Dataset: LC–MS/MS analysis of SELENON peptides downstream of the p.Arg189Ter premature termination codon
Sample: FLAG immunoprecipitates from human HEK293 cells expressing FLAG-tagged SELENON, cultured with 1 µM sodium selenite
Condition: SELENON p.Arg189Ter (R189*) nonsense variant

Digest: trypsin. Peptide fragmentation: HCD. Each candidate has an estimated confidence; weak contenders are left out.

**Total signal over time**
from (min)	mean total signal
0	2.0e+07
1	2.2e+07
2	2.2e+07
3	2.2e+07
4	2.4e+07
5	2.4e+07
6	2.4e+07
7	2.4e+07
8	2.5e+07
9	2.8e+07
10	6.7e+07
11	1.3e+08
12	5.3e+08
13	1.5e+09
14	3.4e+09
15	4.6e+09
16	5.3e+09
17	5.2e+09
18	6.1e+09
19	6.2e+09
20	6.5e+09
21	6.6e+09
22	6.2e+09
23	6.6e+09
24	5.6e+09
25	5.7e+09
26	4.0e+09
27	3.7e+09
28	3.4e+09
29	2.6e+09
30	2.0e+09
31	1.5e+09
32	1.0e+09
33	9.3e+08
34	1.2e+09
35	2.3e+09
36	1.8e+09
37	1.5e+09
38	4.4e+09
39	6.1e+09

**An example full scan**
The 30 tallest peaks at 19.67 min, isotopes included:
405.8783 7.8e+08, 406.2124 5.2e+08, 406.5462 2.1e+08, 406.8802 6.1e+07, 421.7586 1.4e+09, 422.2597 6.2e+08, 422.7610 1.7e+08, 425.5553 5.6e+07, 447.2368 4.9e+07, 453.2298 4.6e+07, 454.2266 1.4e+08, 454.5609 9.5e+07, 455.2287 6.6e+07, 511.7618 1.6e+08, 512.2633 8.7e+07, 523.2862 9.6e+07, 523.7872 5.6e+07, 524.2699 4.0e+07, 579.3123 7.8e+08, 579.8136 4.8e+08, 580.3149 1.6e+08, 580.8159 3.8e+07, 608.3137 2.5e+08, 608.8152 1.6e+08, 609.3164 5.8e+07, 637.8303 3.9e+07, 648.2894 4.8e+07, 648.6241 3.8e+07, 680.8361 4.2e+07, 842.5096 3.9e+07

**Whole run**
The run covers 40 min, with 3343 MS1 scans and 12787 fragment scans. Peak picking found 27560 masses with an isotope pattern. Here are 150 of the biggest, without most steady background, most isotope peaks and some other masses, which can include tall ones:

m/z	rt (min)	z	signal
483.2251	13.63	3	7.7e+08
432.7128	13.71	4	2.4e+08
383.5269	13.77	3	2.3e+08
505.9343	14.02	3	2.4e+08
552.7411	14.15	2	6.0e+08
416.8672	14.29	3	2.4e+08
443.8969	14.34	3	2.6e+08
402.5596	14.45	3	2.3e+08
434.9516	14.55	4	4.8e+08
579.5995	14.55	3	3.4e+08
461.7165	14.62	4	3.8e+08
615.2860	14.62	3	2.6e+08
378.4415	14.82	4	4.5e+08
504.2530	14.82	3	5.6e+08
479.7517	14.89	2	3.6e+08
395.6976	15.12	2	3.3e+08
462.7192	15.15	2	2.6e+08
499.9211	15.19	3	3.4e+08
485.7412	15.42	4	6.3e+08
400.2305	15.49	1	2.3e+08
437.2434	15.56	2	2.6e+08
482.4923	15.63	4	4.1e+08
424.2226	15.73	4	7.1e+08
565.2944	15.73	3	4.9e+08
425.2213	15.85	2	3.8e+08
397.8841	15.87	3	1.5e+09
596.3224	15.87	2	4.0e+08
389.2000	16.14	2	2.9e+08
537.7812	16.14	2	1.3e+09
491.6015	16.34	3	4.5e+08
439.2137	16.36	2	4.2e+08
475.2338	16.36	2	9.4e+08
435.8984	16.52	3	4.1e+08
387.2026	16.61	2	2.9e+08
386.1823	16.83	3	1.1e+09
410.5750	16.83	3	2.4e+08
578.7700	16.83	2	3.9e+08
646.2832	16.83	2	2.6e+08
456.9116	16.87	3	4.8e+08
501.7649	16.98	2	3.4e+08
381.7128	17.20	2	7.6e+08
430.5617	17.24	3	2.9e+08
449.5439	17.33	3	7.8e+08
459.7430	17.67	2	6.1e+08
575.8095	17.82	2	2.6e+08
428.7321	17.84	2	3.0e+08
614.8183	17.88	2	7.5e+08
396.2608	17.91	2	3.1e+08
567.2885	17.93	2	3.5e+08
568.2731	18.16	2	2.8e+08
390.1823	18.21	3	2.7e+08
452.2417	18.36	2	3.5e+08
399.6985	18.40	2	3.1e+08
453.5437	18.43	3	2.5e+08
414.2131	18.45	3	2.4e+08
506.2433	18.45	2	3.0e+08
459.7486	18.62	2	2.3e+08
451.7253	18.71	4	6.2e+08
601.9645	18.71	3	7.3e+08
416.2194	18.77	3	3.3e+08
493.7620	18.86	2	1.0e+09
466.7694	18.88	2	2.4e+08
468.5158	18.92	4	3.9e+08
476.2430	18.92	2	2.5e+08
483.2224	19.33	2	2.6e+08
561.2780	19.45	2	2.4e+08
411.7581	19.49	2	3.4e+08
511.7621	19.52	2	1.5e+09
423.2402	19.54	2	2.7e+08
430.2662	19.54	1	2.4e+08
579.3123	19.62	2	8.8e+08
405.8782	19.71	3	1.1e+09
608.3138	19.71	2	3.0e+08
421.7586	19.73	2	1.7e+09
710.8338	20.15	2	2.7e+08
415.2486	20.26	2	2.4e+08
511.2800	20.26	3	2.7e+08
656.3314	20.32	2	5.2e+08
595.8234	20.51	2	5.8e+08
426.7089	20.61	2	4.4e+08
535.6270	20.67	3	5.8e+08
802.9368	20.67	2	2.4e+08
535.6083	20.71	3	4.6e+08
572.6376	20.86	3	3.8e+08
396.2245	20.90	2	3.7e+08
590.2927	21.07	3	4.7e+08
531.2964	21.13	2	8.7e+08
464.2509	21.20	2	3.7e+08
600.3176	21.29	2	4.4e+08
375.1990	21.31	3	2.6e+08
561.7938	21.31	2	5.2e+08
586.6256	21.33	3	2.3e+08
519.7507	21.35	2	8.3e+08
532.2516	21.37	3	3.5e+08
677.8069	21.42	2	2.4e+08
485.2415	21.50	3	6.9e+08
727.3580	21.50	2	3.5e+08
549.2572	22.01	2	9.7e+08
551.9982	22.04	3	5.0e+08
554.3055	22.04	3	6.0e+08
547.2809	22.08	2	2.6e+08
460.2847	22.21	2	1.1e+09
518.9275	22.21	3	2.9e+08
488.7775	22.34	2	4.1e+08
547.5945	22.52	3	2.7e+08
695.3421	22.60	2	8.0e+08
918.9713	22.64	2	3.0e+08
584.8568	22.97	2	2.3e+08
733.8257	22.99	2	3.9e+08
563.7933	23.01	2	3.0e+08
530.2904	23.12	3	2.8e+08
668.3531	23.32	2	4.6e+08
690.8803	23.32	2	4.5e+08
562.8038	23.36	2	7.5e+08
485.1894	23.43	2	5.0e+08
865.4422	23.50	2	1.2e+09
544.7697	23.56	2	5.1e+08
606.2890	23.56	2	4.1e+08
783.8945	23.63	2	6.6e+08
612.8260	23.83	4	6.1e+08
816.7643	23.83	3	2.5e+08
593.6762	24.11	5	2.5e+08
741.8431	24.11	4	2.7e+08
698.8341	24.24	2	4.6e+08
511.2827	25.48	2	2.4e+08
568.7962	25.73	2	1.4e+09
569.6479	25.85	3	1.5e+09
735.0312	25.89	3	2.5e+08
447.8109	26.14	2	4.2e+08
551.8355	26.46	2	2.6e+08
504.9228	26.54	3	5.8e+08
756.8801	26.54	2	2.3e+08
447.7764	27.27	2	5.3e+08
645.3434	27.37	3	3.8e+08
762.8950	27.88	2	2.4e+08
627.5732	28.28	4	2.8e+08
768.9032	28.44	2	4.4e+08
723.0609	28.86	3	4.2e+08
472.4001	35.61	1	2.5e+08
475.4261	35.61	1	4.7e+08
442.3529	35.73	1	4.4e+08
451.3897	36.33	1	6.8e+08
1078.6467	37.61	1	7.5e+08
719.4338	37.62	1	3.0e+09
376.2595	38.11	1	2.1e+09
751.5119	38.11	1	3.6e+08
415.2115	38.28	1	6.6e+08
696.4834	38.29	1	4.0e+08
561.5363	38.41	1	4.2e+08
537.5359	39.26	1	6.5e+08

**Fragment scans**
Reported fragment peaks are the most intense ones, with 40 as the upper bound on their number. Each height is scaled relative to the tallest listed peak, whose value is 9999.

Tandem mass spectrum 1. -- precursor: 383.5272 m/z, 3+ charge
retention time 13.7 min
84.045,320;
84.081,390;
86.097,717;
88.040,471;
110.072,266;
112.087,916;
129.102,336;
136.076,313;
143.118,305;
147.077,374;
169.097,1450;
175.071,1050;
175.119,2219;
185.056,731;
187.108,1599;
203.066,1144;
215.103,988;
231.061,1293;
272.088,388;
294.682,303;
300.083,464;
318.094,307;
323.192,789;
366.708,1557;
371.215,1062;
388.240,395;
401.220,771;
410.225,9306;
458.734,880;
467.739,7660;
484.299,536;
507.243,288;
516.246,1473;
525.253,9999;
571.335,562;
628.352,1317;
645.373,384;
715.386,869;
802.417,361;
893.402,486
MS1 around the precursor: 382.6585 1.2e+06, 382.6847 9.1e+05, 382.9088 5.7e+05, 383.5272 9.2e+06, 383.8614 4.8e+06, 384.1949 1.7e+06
Marked peaks: y_1 +R 175.119, y_3 +GR 388.240, y_5²⁺ +SI 294.682, y_6 +G 645.373, y_6²⁺ 323.192, y_7²⁺ +S 366.708, y_8²⁺ +S 410.225, y_9²⁺ +D 467.739, y_10²⁺ +D 525.253, b_2 +VD 215.103, y_3-NH3 371.215, y_4-NH3 484.299, y_5-NH3 571.335, y_6-NH3 628.352, y_7-NH3 715.386, y_8-NH3 802.417, y_8-H2O²⁺ 401.220, y_9-H2O²⁺ 458.734, y_10-H2O²⁺ 516.246, a_2 187.108, int. SS-CO 147.077, int. SS 175.071, int. DS-H2O 185.056, int. DS 203.066, int. DD 231.061, int. DDS-H2O 300.083, int. DDS 318.094, imm. L/I 86.097, imm. D 88.040, imm. R-NH3 112.087
First choice: VDDSSGSIGRR
Conf.: secure, 99%

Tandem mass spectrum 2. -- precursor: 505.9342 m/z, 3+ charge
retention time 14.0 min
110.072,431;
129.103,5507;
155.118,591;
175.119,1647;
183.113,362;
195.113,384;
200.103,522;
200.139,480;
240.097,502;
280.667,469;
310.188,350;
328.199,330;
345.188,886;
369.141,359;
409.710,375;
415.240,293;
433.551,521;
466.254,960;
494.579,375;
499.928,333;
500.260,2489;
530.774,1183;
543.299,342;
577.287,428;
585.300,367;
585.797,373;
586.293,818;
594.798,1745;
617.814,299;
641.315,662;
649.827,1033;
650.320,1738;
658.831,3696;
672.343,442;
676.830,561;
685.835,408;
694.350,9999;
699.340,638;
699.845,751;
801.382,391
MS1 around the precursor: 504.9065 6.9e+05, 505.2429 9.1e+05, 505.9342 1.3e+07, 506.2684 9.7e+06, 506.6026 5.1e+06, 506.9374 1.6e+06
Marked peaks: y_1 +R 175.119, y_4²⁺ +QTR 280.667, y_5²⁺ +E 345.188, y_6²⁺ +E 409.710, y_7²⁺ +L 466.254, y_8²⁺ +E 530.774, y_9²⁺ +Q 594.798, y_10²⁺ +Q 658.831, y_11²⁺ +A 694.350, b_2 +KA 200.139, b_3 +Q 328.199, b_5 +QE 585.300, y_3-NH3 415.240, y_4-NH3 543.299, y_5-NH3 672.343, y_6-NH3 801.382, y_9-H2O²⁺ 585.797, y_9-NH3²⁺ 586.293, y_10-H2O²⁺ 649.827, y_10-NH3²⁺ 650.320, y_11-NH3²⁺ 685.835, b_2-NH3 183.113, b_3-H2O 310.188, parent-H2O³⁺ 499.928, parent-NH3³⁺ 500.260, int. AQ 200.103
First choice: KAQQELEEQTRR
Conf.: secure, 99%

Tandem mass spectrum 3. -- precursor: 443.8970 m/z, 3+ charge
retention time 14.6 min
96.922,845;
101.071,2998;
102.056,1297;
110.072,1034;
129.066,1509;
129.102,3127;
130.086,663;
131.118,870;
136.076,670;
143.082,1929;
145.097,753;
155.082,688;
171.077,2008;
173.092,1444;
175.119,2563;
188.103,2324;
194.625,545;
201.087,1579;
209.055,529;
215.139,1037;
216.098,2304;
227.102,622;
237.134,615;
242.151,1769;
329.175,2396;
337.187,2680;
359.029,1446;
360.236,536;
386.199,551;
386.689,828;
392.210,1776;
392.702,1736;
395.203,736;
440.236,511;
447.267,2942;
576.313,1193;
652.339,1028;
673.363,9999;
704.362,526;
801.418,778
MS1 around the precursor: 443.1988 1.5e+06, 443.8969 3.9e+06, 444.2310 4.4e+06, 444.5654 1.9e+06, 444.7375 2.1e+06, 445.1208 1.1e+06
Marked peaks: y_1 +R 175.119, y_3 +GK 360.236, y_4 +S 447.267, y_5 +E 576.313, y_6 +P 673.363, y_6²⁺ 337.187, y_7 +Q 801.418, b_2 +NT 216.098, y_7-H2O²⁺ 392.210, y_7-NH3²⁺ 392.702, a_2 188.103, int. TA-CO 145.097, int. TA-H2O 155.082, int. TA 173.092, int. AE 201.087, int. PE 227.102, int. LQ 242.151, imm. Q 101.071, imm. E 102.056
First choice: NTAELQPESGKR
Conf.: secure, 99%

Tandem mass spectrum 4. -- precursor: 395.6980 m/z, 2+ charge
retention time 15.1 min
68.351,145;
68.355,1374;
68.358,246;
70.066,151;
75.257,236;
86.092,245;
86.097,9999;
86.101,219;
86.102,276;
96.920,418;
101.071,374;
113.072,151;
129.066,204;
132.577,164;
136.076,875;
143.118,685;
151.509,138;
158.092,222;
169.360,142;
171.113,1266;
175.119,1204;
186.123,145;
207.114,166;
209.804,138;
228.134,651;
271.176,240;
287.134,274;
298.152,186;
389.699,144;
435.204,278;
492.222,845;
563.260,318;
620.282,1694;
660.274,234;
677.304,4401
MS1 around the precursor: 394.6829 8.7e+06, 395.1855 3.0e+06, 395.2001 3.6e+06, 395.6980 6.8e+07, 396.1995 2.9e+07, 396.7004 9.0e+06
Marked peaks: y_1 +R 175.119, y_3 +ME 435.204, y_4 +G 492.222, y_5 +A 563.260, y_6 +G 620.282, y_7 +G 677.304, b_2 +LG 171.113, b_3 +G 228.134, y_1-NH3 158.092, y_2-NH3 287.134, y_7-NH3 660.274, a_2 143.118, int. GA-CO 101.071, int. GA 129.066, imm. L/I 86.097
First choice: LGGAGMER
Conf.: secure, 99%

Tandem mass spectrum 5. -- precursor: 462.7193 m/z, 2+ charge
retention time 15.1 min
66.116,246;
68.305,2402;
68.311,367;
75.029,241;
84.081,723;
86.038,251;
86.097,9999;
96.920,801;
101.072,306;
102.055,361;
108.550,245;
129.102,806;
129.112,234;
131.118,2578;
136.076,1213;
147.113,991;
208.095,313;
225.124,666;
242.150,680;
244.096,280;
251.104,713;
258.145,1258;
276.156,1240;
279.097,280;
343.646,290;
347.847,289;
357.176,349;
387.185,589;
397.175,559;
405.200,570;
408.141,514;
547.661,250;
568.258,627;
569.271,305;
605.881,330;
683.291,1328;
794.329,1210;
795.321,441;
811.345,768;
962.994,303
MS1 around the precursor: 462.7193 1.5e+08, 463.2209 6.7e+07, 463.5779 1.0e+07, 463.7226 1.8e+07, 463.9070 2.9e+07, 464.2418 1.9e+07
Marked peaks: y_1 +K 147.113, y_2 +E 276.156, y_3 +E 405.200, y_4 +Y 568.258, y_5 +D 683.291, y_6 +Q 811.345, b_2 +LQ 242.150, b_3 +D 357.176, y_1-H2O 129.102, y_2-H2O 258.145, y_3-H2O 387.185, y_6-NH3 794.329, y_6-H2O²⁺ 397.175, b_2-NH3 225.124, int. DY-CO 251.104, int. DY 279.097, int. DYE 408.141, imm. K-NH3 84.081, imm. L/I 86.097, imm. Q 101.072, imm. E 102.055, imm. Y 136.076
First choice: LQDYEEK
Conf.: secure, 99%

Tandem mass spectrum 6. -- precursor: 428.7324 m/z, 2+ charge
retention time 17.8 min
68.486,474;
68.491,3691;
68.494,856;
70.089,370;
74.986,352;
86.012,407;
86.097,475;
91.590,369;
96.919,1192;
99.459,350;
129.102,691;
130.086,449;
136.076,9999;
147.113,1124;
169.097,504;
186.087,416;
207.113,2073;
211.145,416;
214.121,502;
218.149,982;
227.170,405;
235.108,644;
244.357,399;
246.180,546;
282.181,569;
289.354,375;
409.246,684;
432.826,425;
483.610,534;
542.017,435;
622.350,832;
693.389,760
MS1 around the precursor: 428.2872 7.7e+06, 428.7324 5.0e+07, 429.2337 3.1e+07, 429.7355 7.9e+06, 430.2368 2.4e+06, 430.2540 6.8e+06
Marked peaks: y_1 +K 147.113, y_2 +A 218.149, y_5 +YQL 622.350, b_2 +AY 235.108, y_1-H2O 129.102, y_1-NH3 130.086, a_2 207.113, imm. L/I 86.097, imm. Y 136.076
First choice: AYYQLAK
Conf.: favoured, 70%
Competing matches: another sequence or form (outside chance, 30%)

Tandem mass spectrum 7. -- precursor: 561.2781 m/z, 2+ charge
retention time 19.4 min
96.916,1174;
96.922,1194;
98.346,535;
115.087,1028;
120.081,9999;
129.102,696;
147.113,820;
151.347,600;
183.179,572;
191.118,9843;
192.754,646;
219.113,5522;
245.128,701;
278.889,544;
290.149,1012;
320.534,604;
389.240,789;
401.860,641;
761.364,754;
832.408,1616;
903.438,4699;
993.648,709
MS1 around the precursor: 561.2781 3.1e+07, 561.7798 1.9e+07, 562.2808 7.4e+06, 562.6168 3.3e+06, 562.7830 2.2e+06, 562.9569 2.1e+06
Marked peaks: y_1 +K 147.113, y_3 +LE 389.240, y_6 +QED 761.364, y_7 +A 832.408, y_8 +A 903.438, b_2 +AF 219.113, b_3 +A 290.149, y_1-H2O 129.102, a_2 191.118, imm. F 120.081
First choice: AFAAQEDLEK
Conf.: secure, 99%

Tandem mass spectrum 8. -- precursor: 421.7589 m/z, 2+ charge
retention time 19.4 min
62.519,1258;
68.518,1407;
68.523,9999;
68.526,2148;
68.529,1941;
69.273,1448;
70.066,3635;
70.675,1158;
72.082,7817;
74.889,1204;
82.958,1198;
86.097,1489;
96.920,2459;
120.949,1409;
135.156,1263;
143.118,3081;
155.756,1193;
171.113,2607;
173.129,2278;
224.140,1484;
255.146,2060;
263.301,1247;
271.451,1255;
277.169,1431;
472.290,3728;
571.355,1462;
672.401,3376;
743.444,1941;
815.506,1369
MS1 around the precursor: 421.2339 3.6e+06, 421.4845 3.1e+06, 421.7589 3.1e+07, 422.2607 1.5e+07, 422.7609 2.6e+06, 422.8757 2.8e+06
Marked peaks: y_4 472.290, y_6 +TV 672.401, y_7 +A 743.444, b_2 +VA 171.113, b_6 571.355, y_2-NH3 255.146, a_2 143.118, imm. P 70.066, imm. V 72.082, imm. L/I 86.097
First choice: VATVSLPR
Conf.: secure, 99%

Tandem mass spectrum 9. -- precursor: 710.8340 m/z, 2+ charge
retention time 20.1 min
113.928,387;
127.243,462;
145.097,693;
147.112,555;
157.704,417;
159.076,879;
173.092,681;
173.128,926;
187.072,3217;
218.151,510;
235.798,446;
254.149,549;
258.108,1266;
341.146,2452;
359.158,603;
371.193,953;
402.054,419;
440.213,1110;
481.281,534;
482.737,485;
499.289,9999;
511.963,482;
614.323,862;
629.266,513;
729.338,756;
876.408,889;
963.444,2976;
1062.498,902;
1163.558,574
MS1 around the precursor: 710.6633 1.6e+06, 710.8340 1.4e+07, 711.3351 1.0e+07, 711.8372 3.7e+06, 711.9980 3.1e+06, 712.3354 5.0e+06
Marked peaks: y_1 +K 147.112, y_2 +A 218.151, y_5 +PPS 499.289, y_6 +D 614.323, y_7 +D 729.338, y_8 +F 876.408, y_9 +S 963.444, y_10 +V 1062.498, y_11 +T 1163.558, b_2 +GE 187.072, b_3 +A 258.108, b_4 +T 359.158, y_5-H2O 481.281, b_4-H2O 341.146, b_5-H2O 440.213, a_2 159.076, int. AT-CO 145.097, int. AT 173.092
First choice: GEATVSFDDPPSAK
Conf.: secure, 99%

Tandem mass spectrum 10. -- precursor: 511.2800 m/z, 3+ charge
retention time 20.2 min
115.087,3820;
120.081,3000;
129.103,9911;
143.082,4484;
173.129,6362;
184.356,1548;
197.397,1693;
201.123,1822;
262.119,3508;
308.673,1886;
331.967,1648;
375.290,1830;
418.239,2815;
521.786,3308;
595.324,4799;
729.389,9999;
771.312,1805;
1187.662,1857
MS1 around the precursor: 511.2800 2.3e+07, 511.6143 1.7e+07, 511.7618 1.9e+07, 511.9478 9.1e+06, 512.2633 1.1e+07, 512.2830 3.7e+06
Marked peaks: y_4 418.239, y_7 +PVD 729.389, y_11²⁺ 521.786, y_12²⁺ +F 595.324, b_2 +AA 143.082, a_2 115.087, int. SI-CO 173.129, int. SI 201.123, int. FGG 262.119, imm. F 120.081
First choice: AASIFGGAKPVDTAAR
Conf.: probable, 90%

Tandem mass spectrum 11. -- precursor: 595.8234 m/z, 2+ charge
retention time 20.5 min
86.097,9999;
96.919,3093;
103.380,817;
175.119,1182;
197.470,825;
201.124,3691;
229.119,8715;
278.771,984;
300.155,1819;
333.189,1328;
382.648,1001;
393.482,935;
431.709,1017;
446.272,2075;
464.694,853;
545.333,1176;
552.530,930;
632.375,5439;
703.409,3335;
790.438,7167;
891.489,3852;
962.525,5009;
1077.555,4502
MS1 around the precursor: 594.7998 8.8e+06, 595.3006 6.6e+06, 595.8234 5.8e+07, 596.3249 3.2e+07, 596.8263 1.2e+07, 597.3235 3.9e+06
Marked peaks: y_1 +R 175.119, y_3 +AS 333.189, y_4 +L 446.272, y_5 +V 545.333, y_6 +S 632.375, y_7 +A 703.409, y_8 +S 790.438, y_9 +T 891.489, y_10 +A 962.525, y_11 +D 1077.555, b_2 +ID 229.119, b_3 +A 300.155, a_2 201.124, imm. L/I 86.097
First choice: IDATSASVLASR
Conf.: secure, 99%

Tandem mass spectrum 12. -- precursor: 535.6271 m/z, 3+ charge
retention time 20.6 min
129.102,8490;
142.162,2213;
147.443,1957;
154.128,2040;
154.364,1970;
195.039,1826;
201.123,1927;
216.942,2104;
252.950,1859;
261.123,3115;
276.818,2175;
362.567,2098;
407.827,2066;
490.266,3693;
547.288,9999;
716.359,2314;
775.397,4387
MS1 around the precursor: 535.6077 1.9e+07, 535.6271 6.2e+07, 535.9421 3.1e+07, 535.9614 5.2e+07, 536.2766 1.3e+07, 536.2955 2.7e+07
Marked peaks: y_6 547.288, y_8 +DI 775.397, b_4 490.266, y_1-H2O 129.102, int. PYIQVD 716.359
First choice: TKPYIQVDIGGGQTK
Conf.: uncertain, 60%
Competing matches: another sequence or form (uncertain, 40%)

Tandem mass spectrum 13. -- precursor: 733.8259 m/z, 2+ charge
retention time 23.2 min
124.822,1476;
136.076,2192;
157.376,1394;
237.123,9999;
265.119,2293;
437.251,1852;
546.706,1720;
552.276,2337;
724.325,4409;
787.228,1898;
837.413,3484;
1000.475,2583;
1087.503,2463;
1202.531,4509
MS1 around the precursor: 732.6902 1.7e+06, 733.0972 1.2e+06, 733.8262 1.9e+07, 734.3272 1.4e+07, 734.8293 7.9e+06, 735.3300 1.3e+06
Marked peaks: y_3 +YVR 437.251, y_4 +D 552.276, y_6 +GD 724.325, y_7 +L 837.413, y_8 +Y 1000.475, y_9 +S 1087.503, y_10 +D 1202.531, b_2 +TY 265.119, a_2 237.123, imm. Y 136.076
First choice: TYDSYLGDDYVR
Conf.: secure, 99%

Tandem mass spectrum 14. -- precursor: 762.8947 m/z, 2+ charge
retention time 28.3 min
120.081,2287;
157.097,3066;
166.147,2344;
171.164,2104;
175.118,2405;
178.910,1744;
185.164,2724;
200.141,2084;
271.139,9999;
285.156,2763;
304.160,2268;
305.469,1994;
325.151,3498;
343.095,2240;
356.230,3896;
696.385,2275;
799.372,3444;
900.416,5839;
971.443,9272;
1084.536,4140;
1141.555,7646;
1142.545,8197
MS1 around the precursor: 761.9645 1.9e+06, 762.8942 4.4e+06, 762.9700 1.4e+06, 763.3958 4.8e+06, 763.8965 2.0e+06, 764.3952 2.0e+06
Marked peaks: y_1 +R 175.118, y_2 +E 304.160, y_6 799.372, y_7 +T 900.416, y_8 +A 971.443, y_9 +L 1084.536, y_10 +G 1141.555, b_2 +VG 157.097, b_3 +N 271.139, int. GNL 285.156, imm. F 120.081
First choice: VGNLGLATSFFNER
Conf.: secure, 99%

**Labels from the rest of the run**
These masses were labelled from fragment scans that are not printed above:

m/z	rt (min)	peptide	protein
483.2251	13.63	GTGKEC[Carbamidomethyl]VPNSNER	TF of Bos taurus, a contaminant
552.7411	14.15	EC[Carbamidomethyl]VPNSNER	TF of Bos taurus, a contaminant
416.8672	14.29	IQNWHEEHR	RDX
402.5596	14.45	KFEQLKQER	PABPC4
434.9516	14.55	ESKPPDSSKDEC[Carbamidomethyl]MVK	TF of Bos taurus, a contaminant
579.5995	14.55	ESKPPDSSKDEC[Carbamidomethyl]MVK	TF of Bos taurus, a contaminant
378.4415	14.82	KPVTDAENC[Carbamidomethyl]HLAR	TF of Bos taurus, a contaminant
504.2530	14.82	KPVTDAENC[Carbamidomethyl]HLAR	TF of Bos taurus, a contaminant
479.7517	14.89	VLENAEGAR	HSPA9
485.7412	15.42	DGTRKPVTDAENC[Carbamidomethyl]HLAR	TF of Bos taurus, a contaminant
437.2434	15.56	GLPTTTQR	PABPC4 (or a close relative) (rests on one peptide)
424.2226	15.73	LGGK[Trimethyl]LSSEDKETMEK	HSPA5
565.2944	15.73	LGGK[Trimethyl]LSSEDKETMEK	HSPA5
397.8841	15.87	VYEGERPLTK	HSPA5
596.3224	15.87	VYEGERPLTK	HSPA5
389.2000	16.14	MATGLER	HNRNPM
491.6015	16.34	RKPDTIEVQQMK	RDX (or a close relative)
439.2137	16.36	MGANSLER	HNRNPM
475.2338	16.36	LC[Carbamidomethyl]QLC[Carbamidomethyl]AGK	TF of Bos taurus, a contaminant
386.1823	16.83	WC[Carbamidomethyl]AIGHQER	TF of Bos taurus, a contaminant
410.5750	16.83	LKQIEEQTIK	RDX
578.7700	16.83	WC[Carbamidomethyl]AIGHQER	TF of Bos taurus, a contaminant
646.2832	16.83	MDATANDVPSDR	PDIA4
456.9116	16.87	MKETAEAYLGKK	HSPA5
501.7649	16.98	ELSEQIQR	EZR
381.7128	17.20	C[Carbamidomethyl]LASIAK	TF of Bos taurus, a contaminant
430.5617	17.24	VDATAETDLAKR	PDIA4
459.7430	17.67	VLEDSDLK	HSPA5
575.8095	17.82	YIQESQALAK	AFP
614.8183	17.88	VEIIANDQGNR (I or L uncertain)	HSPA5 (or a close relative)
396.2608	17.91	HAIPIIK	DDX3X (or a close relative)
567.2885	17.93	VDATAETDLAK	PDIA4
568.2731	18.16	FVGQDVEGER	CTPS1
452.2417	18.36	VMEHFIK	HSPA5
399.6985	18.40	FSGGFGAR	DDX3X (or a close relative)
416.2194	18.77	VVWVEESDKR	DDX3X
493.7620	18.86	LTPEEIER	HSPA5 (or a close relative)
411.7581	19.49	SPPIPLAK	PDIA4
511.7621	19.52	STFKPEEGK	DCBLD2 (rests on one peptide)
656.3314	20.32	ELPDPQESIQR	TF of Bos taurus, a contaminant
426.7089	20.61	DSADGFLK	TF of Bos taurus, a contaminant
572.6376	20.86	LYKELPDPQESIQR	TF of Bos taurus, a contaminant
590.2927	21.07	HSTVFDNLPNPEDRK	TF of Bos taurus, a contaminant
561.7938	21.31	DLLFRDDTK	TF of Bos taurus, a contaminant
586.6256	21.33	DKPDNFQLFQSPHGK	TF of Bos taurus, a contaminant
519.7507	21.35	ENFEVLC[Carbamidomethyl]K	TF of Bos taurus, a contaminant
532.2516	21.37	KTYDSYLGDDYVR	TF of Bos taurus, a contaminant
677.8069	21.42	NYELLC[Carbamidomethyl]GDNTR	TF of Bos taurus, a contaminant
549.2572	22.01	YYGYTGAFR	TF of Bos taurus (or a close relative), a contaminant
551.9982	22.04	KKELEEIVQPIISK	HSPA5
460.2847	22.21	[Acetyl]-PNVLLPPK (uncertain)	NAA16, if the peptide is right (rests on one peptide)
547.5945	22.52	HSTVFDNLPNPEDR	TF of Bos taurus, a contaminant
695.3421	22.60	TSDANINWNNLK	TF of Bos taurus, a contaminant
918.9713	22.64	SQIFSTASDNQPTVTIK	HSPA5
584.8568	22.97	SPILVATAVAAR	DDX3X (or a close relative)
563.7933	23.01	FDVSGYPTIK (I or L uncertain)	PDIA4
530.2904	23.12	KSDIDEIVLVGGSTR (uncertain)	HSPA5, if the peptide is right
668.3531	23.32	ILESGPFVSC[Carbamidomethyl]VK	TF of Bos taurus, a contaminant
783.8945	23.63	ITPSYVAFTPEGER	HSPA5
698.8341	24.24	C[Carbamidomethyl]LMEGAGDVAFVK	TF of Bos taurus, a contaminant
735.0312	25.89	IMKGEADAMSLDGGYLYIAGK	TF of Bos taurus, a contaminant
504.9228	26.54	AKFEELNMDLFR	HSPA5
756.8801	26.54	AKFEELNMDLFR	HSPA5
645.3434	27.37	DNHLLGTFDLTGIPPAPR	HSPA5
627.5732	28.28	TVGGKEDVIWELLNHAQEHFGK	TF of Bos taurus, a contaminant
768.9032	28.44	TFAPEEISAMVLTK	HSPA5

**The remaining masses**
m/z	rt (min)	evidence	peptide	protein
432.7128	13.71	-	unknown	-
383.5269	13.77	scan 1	VDDSSGSIGRR	GARS1
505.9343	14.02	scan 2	KAQQELEEQTRR	MSN
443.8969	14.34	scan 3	NTAELQPESGKR	PPM1G
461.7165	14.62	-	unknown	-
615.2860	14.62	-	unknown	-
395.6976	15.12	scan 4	LGGAGMER	HNRNPM
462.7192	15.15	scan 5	LQDYEEK	EZR
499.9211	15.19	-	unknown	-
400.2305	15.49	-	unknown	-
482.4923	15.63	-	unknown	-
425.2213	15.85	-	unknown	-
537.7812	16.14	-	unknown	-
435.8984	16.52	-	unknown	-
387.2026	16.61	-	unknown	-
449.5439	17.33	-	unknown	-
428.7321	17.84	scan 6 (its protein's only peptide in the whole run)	AYYQLAK (uncertain)	DNAJA3, if the peptide is right (rests on one peptide)
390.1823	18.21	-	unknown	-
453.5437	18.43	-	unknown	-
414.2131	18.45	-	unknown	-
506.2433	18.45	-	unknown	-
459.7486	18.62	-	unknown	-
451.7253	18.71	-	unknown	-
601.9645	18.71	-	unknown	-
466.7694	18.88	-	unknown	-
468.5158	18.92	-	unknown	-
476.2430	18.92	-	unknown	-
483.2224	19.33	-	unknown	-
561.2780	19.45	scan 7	AFAAQEDLEK	RDX
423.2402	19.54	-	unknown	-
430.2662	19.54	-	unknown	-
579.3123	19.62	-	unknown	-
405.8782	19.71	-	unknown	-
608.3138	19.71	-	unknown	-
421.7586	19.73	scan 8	VATVSLPR	Trypsin (P00761) of Sus scrofa, a contaminant
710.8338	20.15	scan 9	GEATVSFDDPPSAK	TAF15 (or a close relative)
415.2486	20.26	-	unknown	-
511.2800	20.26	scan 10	AASIFGGAKPVDTAAR	EIF4B
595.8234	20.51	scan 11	IDATSASVLASR	PDIA4
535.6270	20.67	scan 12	TKPYIQVDIGGGQTK (uncertain)	HSPA5, if the peptide is right
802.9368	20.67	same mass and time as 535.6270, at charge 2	TKPYIQVDIGGGQTK (uncertain)	HSPA5, if the peptide is right
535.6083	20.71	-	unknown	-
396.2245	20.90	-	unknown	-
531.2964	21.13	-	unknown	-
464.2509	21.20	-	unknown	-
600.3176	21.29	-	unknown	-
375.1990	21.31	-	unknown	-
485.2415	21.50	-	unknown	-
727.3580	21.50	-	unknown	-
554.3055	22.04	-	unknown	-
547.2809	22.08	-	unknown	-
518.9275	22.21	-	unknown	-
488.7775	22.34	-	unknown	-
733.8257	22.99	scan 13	TYDSYLGDDYVR	TF of Bos taurus, a contaminant
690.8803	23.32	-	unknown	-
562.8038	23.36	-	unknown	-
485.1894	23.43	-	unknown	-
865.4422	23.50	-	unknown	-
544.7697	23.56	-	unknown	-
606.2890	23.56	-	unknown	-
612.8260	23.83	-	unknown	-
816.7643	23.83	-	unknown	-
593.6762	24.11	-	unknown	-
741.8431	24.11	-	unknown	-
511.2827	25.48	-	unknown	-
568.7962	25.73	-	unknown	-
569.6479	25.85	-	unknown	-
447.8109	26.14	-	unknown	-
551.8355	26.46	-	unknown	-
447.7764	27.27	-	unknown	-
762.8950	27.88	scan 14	VGNLGLATSFFNER	DDX3X
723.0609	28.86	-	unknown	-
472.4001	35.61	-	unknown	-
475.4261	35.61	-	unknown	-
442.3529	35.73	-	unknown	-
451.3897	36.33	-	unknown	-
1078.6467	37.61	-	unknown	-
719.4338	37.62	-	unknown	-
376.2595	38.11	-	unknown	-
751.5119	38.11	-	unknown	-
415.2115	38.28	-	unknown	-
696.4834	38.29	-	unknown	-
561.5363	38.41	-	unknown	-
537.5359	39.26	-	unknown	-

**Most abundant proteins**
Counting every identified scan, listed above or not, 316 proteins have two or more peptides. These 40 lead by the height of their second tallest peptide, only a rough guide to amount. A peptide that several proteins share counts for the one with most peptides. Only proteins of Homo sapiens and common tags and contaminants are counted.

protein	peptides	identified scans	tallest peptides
Endoplasmic reticulum chaperone BiP (HSPA5, P11021)	48	229	1.5e+09 1.3e+09 1.0e+09
Serotransferrin (TF, Q29443, Bos taurus), a common contaminant	64	246	1.1e+09 9.7e+08 9.4e+08
Protein disulfide-isomerase A4 (PDIA4, P13667)	55	107	6.2e+08 5.8e+08 3.6e+08
Radixin (RDX, P35241)	48	128	6.2e+08 4.5e+08 2.4e+08
ATP-dependent RNA helicase DDX3X (DDX3X, O00571)	44	96	4.6e+08 3.4e+08 3.3e+08
Heterogeneous nuclear ribonucleoprotein M (HNRNPM, P52272)	45	107	4.2e+08 3.3e+08 3.1e+08
Ezrin (EZR, P15311)	31	53	3.4e+08 2.6e+08 2.1e+08
Protein phosphatase 1G (PPM1G, O15355)	24	50	2.6e+08 2.3e+08 1.9e+08
Alpha-fetoprotein (AFP, P02771)	4	7	2.6e+08 2.3e+08 9.2e+07
Moesin (MSN, P26038)	32	63	2.4e+08 2.2e+08 1.8e+08
Glycine--tRNA ligase (GARS1, P41250)	37	74	2.3e+08 2.1e+08 1.7e+08
Probable ATP-dependent RNA helicase DDX17 (DDX17, Q92841)	35	70	2.2e+08 2.1e+08 2.0e+08
TATA-binding protein-associated factor 2N (TAF15, Q92804)	15	29	2.7e+08 2.1e+08 1.3e+08
Stress-70 protein, mitochondrial (HSPA9, P38646)	35	79	3.6e+08 2.0e+08 1.8e+08
ATP-dependent 6-phosphofructokinase, liver type (PFKL, P17858)	35	64	2.0e+08 2.0e+08 1.7e+08
Polyadenylate-binding protein 4 (PABPC4, Q13310)	18	33	2.3e+08 1.9e+08 1.9e+08
CTP synthase 1 (CTPS1, P17812)	27	46	2.8e+08 1.8e+08 1.1e+08
Eukaryotic translation initiation factor 4B (EIF4B, P23588)	34	80	2.7e+08 1.5e+08 1.4e+08
Tubulin--tyrosine ligase-like protein 12 (TTLL12, Q14166)	37	65	1.9e+08 1.5e+08 1.5e+08
Cytoplasmic dynein 1 intermediate chain 2 (DYNC1I2, Q13409)	24	37	1.8e+08 1.5e+08 1.1e+08
Thimet oligopeptidase (THOP1, P52888)	30	48	1.8e+08 1.4e+08 1.1e+08
Dipeptidyl peptidase 3 (DPP3, Q9NY33)	33	42	2.3e+08 1.4e+08 1.2e+08
Acylamino-acid-releasing enzyme (APEH, P13798)	20	27	1.4e+08 1.4e+08 1.2e+08
Polyadenylate-binding protein 1 (PABPC1, P11940)	23	40	2.3e+08 1.3e+08 8.8e+07
Vesicle-fusing ATPase (NSF, P46459)	36	53	2.0e+08 1.2e+08 1.1e+08
Splicing factor 1 (SF1, Q15637)	16	28	1.7e+08 1.2e+08 8.6e+07
Albumin (ALB, P02769, Bos taurus), a common contaminant	27	36	1.2e+08 1.0e+08 9.3e+07
Glucosidase 2 subunit beta (PRKCSH, P14314)	14	25	2.1e+08 1.0e+08 1.0e+08
Heat shock cognate 71 kDa protein (HSPA8, P11142)	22	28	1.3e+08 9.9e+07 9.9e+07
Lamina-associated polypeptide 2, isoform alpha (TMPO, P42166)	29	46	9.9e+07 9.6e+07 8.0e+07
Peroxisomal multifunctional enzyme type 2 (HSD17B4, P51659)	28	43	1.4e+08 9.4e+07 8.6e+07
Signal recognition particle subunit SRP72 (SRP72, O76094)	36	43	1.1e+08 8.8e+07 7.2e+07
NADH-ubiquinone oxidoreductase 75 kDa subunit, mitochondrial (NDUFS1, P28331)	34	43	8.6e+07 8.4e+07 8.2e+07
Septin-9 (SEPTIN9, Q9UHD8)	28	41	8.5e+07 8.4e+07 8.3e+07
V-type proton ATPase catalytic subunit A (ATP6V1A, P38606)	18	23	8.6e+07 8.1e+07 3.7e+07
Fatty acid CoA ligase Acsl3 (ACSL3, O95573)	30	44	8.1e+07 8.0e+07 5.6e+07
Isoform LCRMP-4 of Dihydropyrimidinase-related protein 3 (DPYSL3, Q14195-2)	26	39	1.3e+08 8.0e+07 6.2e+07
tRNA (guanine(26)-N(2))-dimethyltransferase (TRMT1, Q9NXH9)	21	37	1.3e+08 8.0e+07 7.2e+07
Alpha-taxilin (TXLNA, P40222)	25	34	8.5e+07 8.0e+07 7.9e+07
Caldesmon (CALD1, Q05682)	32	47	8.0e+07 7.5e+07 5.0e+07